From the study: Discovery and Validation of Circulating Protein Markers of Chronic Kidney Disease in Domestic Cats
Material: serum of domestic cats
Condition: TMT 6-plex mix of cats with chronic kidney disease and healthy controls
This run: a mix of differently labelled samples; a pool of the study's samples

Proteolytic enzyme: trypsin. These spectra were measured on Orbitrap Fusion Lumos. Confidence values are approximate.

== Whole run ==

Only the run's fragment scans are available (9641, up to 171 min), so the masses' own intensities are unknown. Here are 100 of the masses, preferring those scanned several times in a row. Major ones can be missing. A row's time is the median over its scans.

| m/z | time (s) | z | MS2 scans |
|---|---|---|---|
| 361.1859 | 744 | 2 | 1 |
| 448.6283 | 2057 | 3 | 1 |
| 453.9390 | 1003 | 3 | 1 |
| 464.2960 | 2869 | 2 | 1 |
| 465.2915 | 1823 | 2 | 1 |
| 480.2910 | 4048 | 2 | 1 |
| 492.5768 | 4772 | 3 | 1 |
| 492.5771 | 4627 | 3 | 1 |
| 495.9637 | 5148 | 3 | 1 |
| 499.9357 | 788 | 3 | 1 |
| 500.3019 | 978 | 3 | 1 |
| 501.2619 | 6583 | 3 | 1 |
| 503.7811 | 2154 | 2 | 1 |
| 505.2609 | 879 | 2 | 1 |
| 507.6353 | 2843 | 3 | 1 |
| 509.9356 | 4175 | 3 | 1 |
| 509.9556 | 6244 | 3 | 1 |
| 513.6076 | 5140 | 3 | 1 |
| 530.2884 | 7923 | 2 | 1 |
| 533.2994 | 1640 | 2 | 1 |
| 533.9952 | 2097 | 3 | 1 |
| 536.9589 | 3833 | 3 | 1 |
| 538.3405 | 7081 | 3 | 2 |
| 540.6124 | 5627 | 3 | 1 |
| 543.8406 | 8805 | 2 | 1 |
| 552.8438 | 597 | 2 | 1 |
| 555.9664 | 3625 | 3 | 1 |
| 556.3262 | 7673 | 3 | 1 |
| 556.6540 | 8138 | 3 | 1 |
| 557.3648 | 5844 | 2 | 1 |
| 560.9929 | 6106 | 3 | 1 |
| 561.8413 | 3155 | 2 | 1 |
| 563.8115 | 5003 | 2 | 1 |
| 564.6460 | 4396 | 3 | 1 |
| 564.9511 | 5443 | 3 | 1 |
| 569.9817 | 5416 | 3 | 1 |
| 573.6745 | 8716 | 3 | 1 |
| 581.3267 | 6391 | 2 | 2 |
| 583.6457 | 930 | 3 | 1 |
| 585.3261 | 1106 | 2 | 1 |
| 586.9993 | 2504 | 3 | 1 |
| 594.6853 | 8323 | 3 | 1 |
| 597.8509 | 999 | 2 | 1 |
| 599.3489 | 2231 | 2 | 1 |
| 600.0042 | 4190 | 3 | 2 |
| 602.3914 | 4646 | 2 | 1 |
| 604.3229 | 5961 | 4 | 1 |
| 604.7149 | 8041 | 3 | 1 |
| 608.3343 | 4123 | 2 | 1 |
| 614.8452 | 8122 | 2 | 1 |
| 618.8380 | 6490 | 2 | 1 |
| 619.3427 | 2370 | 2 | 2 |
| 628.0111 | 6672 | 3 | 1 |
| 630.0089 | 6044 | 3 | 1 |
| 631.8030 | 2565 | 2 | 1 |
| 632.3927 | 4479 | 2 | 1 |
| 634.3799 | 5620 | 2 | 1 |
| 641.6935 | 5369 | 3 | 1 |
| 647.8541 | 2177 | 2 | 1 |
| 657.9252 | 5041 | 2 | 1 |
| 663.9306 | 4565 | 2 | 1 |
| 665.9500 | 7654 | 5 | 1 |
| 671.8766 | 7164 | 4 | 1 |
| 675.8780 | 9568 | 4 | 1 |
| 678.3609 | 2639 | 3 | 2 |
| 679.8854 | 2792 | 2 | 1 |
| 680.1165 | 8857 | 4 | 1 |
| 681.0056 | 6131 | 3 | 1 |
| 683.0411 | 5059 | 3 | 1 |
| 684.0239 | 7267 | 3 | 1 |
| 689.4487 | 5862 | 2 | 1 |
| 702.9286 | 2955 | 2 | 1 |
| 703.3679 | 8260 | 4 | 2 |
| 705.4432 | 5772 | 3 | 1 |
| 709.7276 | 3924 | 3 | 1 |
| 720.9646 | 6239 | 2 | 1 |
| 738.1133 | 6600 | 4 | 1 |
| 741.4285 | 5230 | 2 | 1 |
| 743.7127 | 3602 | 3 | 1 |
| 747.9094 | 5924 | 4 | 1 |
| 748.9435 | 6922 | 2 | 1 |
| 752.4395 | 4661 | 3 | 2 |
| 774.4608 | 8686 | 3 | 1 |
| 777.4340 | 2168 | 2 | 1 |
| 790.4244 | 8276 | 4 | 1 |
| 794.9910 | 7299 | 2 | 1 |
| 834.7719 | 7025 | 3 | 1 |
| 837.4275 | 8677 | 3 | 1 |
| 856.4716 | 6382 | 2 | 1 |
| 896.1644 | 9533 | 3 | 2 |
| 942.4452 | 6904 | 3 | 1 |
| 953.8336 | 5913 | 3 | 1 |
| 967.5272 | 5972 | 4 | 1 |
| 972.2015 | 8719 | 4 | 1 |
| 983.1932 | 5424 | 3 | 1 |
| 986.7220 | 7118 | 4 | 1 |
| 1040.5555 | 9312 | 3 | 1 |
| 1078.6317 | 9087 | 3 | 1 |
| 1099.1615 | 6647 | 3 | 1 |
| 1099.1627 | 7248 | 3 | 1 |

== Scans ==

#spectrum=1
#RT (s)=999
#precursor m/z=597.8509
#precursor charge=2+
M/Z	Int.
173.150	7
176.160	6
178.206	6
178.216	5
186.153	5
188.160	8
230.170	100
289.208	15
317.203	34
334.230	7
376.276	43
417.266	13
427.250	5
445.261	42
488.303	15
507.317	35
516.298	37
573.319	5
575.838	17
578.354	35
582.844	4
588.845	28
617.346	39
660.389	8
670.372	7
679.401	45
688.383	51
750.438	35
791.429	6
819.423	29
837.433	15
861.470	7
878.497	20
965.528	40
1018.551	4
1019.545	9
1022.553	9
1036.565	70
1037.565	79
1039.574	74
Explained peaks: {"230.17": "whole tag", "688.38": "b5", "679.40": "y4", "376.28": "y1", "445.26": "b2", "617.35": "b4", "516.30": "b3", "578.35": "y3", "507.32": "y2", "750.44": "y5", "317.20": "b1", "819.42": "b6", "588.85": "precursor-H2O++", "878.50": "y6", "289.21": "a1", "488.30": "a3", "417.27": "a2", "660.39": "a5", "670.37": "b5-H2O", "861.47": "y6-NH3", "791.43": "a6", "427.25": "b2-H2O"}
Best candidate: [+229.1629]-SQATAMK[+229.1629] (99%)
Source protein: Vitellogenin domain-containing protein (APOB, A0ABI7X5H2)

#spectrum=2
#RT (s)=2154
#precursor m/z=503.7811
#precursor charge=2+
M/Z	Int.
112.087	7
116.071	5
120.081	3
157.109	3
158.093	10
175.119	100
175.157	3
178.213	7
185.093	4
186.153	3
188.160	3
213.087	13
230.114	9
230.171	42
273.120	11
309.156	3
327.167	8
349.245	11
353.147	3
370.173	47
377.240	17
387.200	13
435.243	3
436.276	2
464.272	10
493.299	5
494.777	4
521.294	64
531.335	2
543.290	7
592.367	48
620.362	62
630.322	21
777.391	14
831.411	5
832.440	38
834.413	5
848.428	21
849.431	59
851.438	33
Explained peaks: {"175.12": "y1", "521.29": "b3", "620.36": "b4", "592.37": "a4", "370.17": "y3-NH3", "230.17": "whole tag", "832.44": "b6", "630.32": "y6", "377.24": "b1", "213.09": "internal PD", "387.20": "y3", "273.12": "y2-NH3", "349.25": "a1", "158.09": "y1-NH3", "464.27": "b2", "112.09": "imm R-NH3", "543.29": "y5", "493.30": "a3", "494.78": "precursor-H2O++", "185.09": "internal PD-CO", "157.11": "y1-H2O", "120.08": "imm F", "436.28": "a2"}
Best candidate: [+229.1629]-FSGVPDR (98%)

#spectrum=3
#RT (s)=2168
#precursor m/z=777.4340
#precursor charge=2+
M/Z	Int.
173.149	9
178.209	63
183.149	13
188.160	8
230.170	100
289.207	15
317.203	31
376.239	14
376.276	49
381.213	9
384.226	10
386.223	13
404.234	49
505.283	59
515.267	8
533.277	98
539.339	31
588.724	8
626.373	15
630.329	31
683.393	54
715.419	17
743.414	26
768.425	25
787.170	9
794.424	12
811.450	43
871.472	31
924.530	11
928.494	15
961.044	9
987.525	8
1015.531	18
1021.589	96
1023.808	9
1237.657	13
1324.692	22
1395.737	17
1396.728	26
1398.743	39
Explained peaks: {"230.17": "whole tag", "533.28": "b3", "1021.59": "y7", "505.28": "a3", "683.39": "y4", "404.23": "b2", "376.28": "y1", "811.45": "y5", "871.47": "b6", "317.20": "b1", "539.34": "y2", "630.33": "b4", "743.41": "b5", "768.43": "precursor-H2O++", "1015.53": "b8", "715.42": "a5", "626.37": "y3", "928.49": "b7", "289.21": "a1", "376.24": "a2", "386.22": "b2-H2O", "1237.66": "y9", "794.42": "y5-NH3", "924.53": "y6", "987.53": "a8", "515.27": "b3-H2O"}
Best candidate: [+229.1629]-SSEPIQGSYK[+229.1629] (99%)
Source protein: Alpha-2-macroglobulin (A2M, A0ABI7YCN6)

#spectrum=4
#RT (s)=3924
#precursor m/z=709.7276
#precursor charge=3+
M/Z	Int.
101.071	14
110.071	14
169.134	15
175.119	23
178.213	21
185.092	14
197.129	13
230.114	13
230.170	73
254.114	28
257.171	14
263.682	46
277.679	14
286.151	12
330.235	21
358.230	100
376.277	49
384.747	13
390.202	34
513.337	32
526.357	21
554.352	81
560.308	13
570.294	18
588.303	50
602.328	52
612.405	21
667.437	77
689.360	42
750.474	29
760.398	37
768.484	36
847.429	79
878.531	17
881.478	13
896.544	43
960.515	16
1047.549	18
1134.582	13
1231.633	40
Explained peaks: {"358.23": "b1", "554.35": "b3", "847.43": "y9", "667.44": "b4", "230.17": "whole tag", "602.33": "y6", "896.54": "b6", "689.36": "y7", "1231.63": "y13", "760.40": "y8", "768.48": "b5", "750.47": "b5-H2O", "175.12": "y1", "526.36": "a3", "330.24": "a1", "1047.55": "y11", "878.53": "b6-H2O", "960.52": "y10", "169.13": "internal PV-CO", "101.07": "imm Q", "185.09": "internal PS", "230.11": "internal TQ", "197.13": "internal PV", "1134.58": "y12"}
Best candidate: [+229.1629]-QPVLTQPSSLSASPGTTAR (99%)
Source protein: Ig lambda variable (A0A291NHB4)

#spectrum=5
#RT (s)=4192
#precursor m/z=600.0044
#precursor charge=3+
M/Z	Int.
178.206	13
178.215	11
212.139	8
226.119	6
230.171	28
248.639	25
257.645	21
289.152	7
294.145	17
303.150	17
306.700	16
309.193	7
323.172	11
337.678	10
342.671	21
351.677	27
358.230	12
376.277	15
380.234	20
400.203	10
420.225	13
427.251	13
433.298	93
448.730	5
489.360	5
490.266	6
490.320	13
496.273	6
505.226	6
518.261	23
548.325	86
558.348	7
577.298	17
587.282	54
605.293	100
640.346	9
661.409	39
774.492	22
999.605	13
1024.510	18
Explained peaks: {"605.29": "b3", "433.30": "y2", "548.33": "y3", "587.28": "b3-H2O", "661.41": "y4", "230.17": "whole tag", "518.26": "b2", "774.49": "y5", "1024.51": "b7", "577.30": "a3", "376.28": "y1", "420.23": "internal PPPQ", "999.61": "y7", "358.23": "b1", "323.17": "internal PPQ", "226.12": "internal PQ", "490.27": "a2"}
Best candidate: [+229.1629]-QC[+57.0215]SPPPQLLN[+0.9840]GK[+229.1629] (99%)
Source protein: Sushi domain-containing protein (CFH, A0ABI7ZF47)

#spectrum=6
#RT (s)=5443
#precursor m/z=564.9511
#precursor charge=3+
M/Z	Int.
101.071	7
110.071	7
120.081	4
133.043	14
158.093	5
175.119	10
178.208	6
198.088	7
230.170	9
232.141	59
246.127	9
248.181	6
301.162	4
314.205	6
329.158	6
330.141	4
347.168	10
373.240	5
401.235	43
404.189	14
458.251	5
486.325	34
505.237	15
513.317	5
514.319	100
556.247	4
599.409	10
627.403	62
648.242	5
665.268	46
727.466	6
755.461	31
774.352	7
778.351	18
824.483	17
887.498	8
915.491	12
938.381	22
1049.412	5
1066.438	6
Explained peaks: {"514.32": "b3", "627.40": "b4", "232.14": "y2", "665.27": "y6", "401.24": "b2", "486.33": "a3", "755.46": "b5", "938.38": "y8", "778.35": "y7", "505.24": "y5", "404.19": "y4", "133.04": "imm C(cam)", "915.49": "b6", "175.12": "y1", "347.17": "y3", "599.41": "a4", "230.17": "whole tag", "887.50": "a6", "101.07": "imm Q", "1066.44": "y9", "727.47": "a5", "329.16": "y3-H2O", "1049.41": "y9-NH3", "158.09": "y1-NH3", "648.24": "y6-NH3", "373.24": "a2", "330.14": "y3-NH3"}
Best candidate: [+229.1629]-GNLLQC[+57.0215]IC[+57.0215]TGN[+0.9840]GR (99%)
Source protein: Fibronectin (FN1, A0ABI7ZS30)

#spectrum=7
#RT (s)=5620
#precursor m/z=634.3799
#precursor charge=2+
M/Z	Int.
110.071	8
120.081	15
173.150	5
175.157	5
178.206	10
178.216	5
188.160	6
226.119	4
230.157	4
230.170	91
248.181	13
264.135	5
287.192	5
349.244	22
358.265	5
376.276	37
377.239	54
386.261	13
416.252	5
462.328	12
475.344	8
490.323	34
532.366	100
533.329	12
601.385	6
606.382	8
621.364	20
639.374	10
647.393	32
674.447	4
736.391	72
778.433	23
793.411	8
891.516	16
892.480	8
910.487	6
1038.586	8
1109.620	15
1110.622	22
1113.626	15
Explained peaks: {"532.37": "y3", "230.17": "whole tag", "736.39": "b4", "377.24": "b1", "376.28": "y1", "490.32": "b2", "647.39": "y4", "778.43": "y5", "349.24": "a1", "621.36": "b3", "891.52": "y6", "120.08": "imm F", "462.33": "a2", "475.34": "y2", "793.41": "b5", "892.48": "b6", "358.27": "y1-H2O"}
Best candidate: [+229.1629]-FIMDGVK[+229.1629] (99%)
Source protein: Complement C3 (C3, A0ABI8ASK7)

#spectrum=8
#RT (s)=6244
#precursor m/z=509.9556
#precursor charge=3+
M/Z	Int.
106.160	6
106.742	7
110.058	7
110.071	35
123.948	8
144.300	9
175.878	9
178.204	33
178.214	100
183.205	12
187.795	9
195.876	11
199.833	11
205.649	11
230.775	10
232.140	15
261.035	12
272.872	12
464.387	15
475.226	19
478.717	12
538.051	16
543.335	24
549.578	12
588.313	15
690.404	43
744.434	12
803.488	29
Explained peaks: {"690.40": "b4", "110.07": "imm H", "803.49": "b5", "543.34": "b3", "475.23": "y4", "588.31": "y5", "232.14": "y2"}
Best candidate: [+229.1629]-ALEFLHLQDGR (99%)
Source protein: Phosphatidylinositol-glycan-specific phospholipase D (GPLD1, A0ABI7ZE68)

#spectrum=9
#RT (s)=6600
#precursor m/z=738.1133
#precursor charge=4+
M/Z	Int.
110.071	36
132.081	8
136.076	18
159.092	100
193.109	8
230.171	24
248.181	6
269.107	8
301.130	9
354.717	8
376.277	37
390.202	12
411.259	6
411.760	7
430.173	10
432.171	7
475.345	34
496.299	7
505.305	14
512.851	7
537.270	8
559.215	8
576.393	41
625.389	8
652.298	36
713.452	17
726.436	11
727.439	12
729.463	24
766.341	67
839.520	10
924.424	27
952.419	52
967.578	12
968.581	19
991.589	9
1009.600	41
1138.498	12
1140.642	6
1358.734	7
Explained peaks: {"159.09": "imm W", "766.34": "b4", "952.42": "b5", "1009.60": "y7", "576.39": "y3", "376.28": "y1", "110.07": "imm H", "652.30": "b3", "475.35": "y2", "924.42": "a5", "230.17": "whole tag", "136.08": "imm Y", "713.45": "y4", "505.31": "y7++", "390.20": "b1", "1138.50": "b6", "430.17": "internal EYH", "301.13": "internal NW", "991.59": "y7-H2O", "559.22": "internal EEYH", "269.11": "internal HM", "537.27": "b2", "496.30": "y7-H2O++", "432.17": "internal YHM", "1140.64": "y8"}
Best candidate: [+229.1629]-C[+57.0215]FDNWWLEEYHMPAQHTVK[+229.1629] (99%)
Source protein: Pregnancy zone protein-like (PZP, A0ABI7YCX2)

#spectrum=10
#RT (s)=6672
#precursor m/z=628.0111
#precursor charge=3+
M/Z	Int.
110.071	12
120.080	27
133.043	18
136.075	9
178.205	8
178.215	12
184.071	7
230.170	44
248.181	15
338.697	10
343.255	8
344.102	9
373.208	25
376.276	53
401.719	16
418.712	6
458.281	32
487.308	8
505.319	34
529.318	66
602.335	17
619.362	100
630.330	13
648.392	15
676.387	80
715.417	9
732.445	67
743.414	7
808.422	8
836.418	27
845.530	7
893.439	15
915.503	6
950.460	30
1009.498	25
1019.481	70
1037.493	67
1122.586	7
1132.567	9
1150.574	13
Explained peaks: {"619.36": "y3", "676.39": "b4", "1019.48": "b8-H2O", "1037.49": "b8", "732.45": "y4", "529.32": "b3", "376.28": "y1", "230.17": "whole tag", "505.32": "y2", "458.28": "b2", "950.46": "b7", "836.42": "b5", "120.08": "imm F", "1009.50": "a8", "133.04": "imm C(cam)", "602.34": "y3-NH3", "648.39": "a4", "893.44": "b6", "1150.57": "b9", "1132.57": "b9-H2O", "715.42": "y4-NH3", "343.26": "b1", "808.42": "a5", "487.31": "y2-H2O", "845.53": "y5", "1122.59": "a9"}
Best candidate: [+229.1629]-IDAFC[+57.0215]GGSIINEK[+229.1629] (99%)
Source protein: Coagulation factor IX (F9, Q6SA95)

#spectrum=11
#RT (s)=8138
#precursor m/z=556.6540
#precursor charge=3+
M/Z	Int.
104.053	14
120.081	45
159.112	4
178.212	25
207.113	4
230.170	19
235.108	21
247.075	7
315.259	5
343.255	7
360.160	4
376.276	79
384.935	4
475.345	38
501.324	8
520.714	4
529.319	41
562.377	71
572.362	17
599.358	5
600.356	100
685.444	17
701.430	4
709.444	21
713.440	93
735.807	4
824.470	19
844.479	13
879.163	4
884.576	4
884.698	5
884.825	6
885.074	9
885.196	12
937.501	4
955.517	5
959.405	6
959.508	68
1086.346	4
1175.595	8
Explained peaks: {"600.36": "b4", "713.44": "b5", "376.28": "y1", "562.38": "y3", "959.51": "b7", "120.08": "imm F", "529.32": "b3", "475.35": "y2", "709.44": "y4", "235.11": "internal FS", "230.17": "whole tag", "824.47": "y5", "572.36": "a4", "685.44": "a5", "104.05": "imm M", "844.48": "b6", "501.32": "a3", "1175.60": "b9-H2O", "247.08": "internal MD", "343.26": "b1", "315.26": "a1", "955.52": "y6", "937.50": "y6-H2O", "360.16": "internal LMD", "207.11": "internal FS-CO"}
Best candidate: [+229.1629]-LGEALMDFSVK[+229.1629] (99%)
Source protein: Serpin domain-containing protein (SERPING1, A0ABI7Y7Z6)

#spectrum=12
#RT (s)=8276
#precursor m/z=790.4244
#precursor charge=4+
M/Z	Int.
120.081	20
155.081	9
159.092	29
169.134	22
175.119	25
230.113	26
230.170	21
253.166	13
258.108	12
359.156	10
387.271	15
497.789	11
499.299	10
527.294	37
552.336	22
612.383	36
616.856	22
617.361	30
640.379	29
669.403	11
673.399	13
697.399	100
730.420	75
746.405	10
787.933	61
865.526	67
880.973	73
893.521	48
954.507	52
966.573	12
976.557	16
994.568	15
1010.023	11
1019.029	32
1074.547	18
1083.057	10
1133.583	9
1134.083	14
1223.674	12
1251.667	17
Explained peaks: {"697.40": "b6", "730.42": "y10++", "880.97": "y12++", "865.53": "a8", "787.93": "y11++", "954.51": "y13++", "893.52": "b8", "527.29": "b4", "612.38": "a5", "1019.03": "y14++", "617.36": "y5", "159.09": "imm W", "640.38": "b5", "230.11": "internal TQ", "175.12": "y1", "552.34": "y7++", "616.86": "y8++", "230.17": "whole tag", "120.08": "imm F", "1074.55": "y15-NH3++", "1251.67": "b11", "976.56": "b9-H2O", "994.57": "b9", "387.27": "y3", "1134.08": "y16++ M+1", "253.17": "b2-NH3", "673.40": "y9++", "966.57": "a9", "1223.67": "a11", "258.11": "internal EQ", "1010.02": "y14-H2O++", "497.79": "b9++", "669.40": "a6", "1083.06": "y15++", "499.30": "a4", "746.41": "y6", "359.16": "internal TQE", "1133.58": "y16++", "155.08": "internal GP"}
Best candidate: LREQIGPVTQEFWDNLEK[+229.1629]ETEVLR (99%)
Source protein: Apolipoprotein A-I (APOA1, A0ABI7YH13)

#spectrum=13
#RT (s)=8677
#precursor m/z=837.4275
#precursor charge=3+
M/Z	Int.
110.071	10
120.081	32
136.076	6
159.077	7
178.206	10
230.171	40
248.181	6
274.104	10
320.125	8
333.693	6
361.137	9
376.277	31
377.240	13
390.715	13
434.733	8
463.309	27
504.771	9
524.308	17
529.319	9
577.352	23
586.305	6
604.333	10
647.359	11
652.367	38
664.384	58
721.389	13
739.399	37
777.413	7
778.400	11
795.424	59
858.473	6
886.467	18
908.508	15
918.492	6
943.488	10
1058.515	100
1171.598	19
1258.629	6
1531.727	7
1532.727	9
Explained peaks: {"1058.52": "b7", "795.42": "y5", "664.38": "y4", "230.17": "whole tag", "652.37": "b3", "739.40": "b4", "120.08": "imm F", "376.28": "y1", "463.31": "y2", "577.35": "y3", "1171.60": "b8", "886.47": "b5", "524.31": "b2", "908.51": "y6", "377.24": "b1", "721.39": "b4-H2O", "778.40": "y5-NH3", "647.36": "y4-NH3", "943.49": "b6", "274.10": "internal SAD", "361.14": "internal SSAD", "1532.73": "b12 M+1", "320.13": "internal FGD", "777.41": "y5-H2O", "1531.73": "b12", "159.08": "internal SA", "1258.63": "b9", "858.47": "a5"}
Best candidate: [+229.1629]-FFQSFGDLSSADAIMSNSK[+229.1629] (99%)
Source protein: a variant or close relative of Hemoglobin subunit beta-A/B (HBB, P07412)

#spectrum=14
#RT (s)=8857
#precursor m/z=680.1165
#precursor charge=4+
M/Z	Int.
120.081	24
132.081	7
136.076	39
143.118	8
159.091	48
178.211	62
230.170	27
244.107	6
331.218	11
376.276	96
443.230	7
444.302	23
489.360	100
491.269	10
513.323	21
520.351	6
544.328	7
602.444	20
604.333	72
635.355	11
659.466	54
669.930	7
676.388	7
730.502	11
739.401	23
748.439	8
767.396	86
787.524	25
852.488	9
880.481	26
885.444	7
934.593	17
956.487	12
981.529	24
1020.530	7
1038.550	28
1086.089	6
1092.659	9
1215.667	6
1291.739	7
Explained peaks: {"489.36": "y2", "376.28": "y1", "767.40": "b4", "604.33": "b3", "659.47": "y4", "159.09": "imm W", "136.08": "imm Y", "1038.55": "b7", "230.17": "whole tag", "880.48": "b5", "787.52": "y6", "981.53": "b6", "120.08": "imm F", "444.30": "b2", "739.40": "a4", "602.44": "y3", "934.59": "y7", "730.50": "y5", "331.22": "b1", "1092.66": "y9", "852.49": "a5", "1020.53": "b7-H2O", "244.11": "internal GW"}
Best candidate: [+229.1629]-TLC[+57.0215]YITGWGDTQGTFGAGLLK[+229.1629] (99%)
Source protein: Plasminogen (PLG, A0ABI7ZLQ3)

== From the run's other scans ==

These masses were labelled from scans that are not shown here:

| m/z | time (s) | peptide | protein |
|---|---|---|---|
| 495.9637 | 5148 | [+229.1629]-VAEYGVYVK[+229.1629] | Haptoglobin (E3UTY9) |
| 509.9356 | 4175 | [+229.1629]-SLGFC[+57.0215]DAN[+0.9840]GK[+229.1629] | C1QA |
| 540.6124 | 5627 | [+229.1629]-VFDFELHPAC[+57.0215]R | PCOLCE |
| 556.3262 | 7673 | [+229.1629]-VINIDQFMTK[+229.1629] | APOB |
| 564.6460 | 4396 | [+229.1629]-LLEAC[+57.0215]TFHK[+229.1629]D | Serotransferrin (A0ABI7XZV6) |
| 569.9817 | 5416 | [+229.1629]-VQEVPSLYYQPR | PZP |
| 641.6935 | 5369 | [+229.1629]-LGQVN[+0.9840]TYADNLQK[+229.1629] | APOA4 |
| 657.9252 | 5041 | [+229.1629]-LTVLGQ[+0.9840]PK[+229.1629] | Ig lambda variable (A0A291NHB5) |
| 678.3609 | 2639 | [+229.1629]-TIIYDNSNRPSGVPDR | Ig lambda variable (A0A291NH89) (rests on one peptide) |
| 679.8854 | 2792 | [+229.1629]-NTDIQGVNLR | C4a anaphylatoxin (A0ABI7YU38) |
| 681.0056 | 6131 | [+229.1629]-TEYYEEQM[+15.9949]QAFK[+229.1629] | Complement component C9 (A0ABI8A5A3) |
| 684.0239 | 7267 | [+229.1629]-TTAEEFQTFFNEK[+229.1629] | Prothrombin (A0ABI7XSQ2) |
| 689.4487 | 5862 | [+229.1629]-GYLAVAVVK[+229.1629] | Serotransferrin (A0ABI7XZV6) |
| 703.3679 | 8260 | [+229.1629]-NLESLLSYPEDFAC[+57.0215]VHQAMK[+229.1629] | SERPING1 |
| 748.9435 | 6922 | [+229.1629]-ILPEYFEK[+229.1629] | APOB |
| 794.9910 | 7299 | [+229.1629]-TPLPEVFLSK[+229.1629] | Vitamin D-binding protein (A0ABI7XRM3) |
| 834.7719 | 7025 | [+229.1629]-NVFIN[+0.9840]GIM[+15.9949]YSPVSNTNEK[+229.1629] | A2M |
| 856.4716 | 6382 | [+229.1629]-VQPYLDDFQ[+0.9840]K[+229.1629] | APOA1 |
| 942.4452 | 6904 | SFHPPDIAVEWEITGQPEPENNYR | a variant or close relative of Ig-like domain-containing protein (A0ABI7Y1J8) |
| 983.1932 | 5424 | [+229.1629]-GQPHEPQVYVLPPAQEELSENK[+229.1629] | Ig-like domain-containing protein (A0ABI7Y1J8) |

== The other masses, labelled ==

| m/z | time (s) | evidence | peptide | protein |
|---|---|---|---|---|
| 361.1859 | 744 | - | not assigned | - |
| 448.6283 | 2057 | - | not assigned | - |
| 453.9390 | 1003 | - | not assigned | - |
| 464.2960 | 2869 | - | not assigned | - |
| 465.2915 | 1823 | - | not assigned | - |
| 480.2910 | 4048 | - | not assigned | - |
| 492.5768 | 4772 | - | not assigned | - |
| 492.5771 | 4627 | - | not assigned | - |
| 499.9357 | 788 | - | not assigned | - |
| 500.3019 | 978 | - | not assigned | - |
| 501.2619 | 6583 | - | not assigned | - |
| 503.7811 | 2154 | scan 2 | [+229.1629]-FSGVPDR | - |
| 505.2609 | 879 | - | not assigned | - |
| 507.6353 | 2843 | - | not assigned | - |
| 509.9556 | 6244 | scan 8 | [+229.1629]-ALEFLHLQDGR | GPLD1 |
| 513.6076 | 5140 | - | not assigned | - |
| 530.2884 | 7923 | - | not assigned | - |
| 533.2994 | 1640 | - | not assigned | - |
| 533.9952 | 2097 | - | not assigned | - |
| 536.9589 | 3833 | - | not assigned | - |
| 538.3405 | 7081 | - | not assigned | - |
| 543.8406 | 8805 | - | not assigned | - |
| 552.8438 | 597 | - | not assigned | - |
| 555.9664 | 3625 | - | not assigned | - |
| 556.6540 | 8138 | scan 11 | [+229.1629]-LGEALMDFSVK[+229.1629] | SERPING1 |
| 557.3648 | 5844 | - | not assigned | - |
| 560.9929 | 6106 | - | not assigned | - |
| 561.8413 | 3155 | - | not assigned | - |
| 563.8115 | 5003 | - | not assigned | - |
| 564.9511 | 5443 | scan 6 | [+229.1629]-GNLLQC[+57.0215]IC[+57.0215]TGN[+0.9840]GR | FN1 |
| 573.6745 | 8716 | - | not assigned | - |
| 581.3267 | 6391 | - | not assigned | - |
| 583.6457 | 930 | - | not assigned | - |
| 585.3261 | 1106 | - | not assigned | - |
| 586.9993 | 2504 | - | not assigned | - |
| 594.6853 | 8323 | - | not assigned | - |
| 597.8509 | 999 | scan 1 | [+229.1629]-SQATAMK[+229.1629] | APOB |
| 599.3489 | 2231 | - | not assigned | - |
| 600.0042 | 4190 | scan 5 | [+229.1629]-QC[+57.0215]SPPPQLLN[+0.9840]GK[+229.1629] | CFH |
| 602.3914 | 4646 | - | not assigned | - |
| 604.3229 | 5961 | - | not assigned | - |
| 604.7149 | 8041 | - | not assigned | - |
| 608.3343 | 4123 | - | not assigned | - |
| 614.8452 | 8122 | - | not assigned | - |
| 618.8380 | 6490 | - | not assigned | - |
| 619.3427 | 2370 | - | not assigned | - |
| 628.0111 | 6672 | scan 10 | [+229.1629]-IDAFC[+57.0215]GGSIINEK[+229.1629] | F9 |
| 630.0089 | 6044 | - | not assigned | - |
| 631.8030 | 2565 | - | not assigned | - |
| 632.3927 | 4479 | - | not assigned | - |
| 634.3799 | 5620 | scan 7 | [+229.1629]-FIMDGVK[+229.1629] | Complement C3 (A0ABI8ASK7) |
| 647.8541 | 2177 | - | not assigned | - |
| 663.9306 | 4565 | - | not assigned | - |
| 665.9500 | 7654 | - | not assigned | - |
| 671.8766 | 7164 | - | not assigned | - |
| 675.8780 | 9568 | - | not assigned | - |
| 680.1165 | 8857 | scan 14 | [+229.1629]-TLC[+57.0215]YITGWGDTQGTFGAGLLK[+229.1629] | PLG |
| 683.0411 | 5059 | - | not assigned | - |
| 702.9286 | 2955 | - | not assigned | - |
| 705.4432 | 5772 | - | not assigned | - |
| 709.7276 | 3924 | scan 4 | [+229.1629]-QPVLTQPSSLSASPGTTAR | Ig lambda variable (A0A291NHB4) |
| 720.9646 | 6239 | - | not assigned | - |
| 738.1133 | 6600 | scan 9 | [+229.1629]-C[+57.0215]FDNWWLEEYHMPAQHTVK[+229.1629] | PZP |
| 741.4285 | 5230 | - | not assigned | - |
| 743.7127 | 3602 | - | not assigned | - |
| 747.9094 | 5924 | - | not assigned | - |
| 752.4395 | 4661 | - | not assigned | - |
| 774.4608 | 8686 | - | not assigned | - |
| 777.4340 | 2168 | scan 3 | [+229.1629]-SSEPIQGSYK[+229.1629] | A2M |
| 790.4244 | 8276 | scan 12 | LREQIGPVTQEFWDNLEK[+229.1629]ETEVLR | APOA1 |
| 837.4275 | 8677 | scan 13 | [+229.1629]-FFQSFGDLSSADAIMSNSK[+229.1629] | a variant or close relative of HBB |
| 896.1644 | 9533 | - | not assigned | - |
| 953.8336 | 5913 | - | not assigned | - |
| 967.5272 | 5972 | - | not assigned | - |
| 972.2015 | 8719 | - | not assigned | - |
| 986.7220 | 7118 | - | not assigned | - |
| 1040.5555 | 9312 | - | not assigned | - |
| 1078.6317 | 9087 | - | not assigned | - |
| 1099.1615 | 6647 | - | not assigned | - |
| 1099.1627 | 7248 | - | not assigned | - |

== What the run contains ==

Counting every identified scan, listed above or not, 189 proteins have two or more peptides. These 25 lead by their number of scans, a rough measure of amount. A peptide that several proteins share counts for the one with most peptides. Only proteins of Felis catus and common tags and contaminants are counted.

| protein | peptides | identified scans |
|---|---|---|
| Albumin (ALB, P49064) | 67 | 715 |
| Apolipoprotein A-I (APOA1, A0ABI7YH13) | 33 | 253 |
| Alpha-2-macroglobulin (A2M, A0ABI7YCN6) | 66 | 234 |
| Ig-like domain-containing protein (A0ABI7Y1J8) | 38 | 206 |
| Serotransferrin (TF, A0ABI7XZV6) | 55 | 201 |
| Pregnancy zone protein-like (PZP, A0ABI7YCX2) | 55 | 167 |
| Complement C3 (C3, A0ABI8ASK7) | 55 | 150 |
| Vitellogenin domain-containing protein (APOB, A0ABI7X5H2) | 95 | 109 |
| Haptoglobin (E3UTY9) | 22 | 101 |
| Fibronectin (FN1, A0ABI7ZS30) | 59 | 85 |
| C4a anaphylatoxin (A0ABI7YU38) | 56 | 81 |
| Inter-alpha-trypsin inhibitor heavy chain 4 (ITIH4, A0ABI7XZM6) | 27 | 77 |
| Sushi domain-containing protein (CFH, A0ABI7ZF47) | 49 | 75 |
| Clusterin (CLU, A0ABI7ZKA1) | 19 | 65 |
| Vitamin D-binding protein (GC, A0ABI7XRM3) | 28 | 62 |
| Serpin domain-containing protein (SERPINA4, A0ABI7Y024) | 15 | 59 |
| Plasminogen (PLG, A0ABI7ZLQ3) | 32 | 58 |
| Inter-alpha-trypsin inhibitor heavy chain 2 (ITIH2, A0ABI7Y5K4) | 27 | 53 |
| Ig lambda variable (A0A291NHB5) | 16 | 45 |
| Complement C5 (C5, A0ABI7X0N2) | 39 | 44 |
| Apolipoprotein A-IV (APOA4, M3W955) | 20 | 40 |
| Alpha-1-acid glycoprotein (ORM1, A0ABI7WZE4) | 8 | 40 |
| Ig-like domain-containing protein (A1BG, A0ABI8APP3) | 10 | 39 |
| Alpha-2-HS-glycoprotein (AHSG, A0ABI7YYG7) | 9 | 35 |
| Inter-alpha-trypsin inhibitor heavy chain H3 (ITIH3, A0ABI8ADJ3) | 14 | 33 |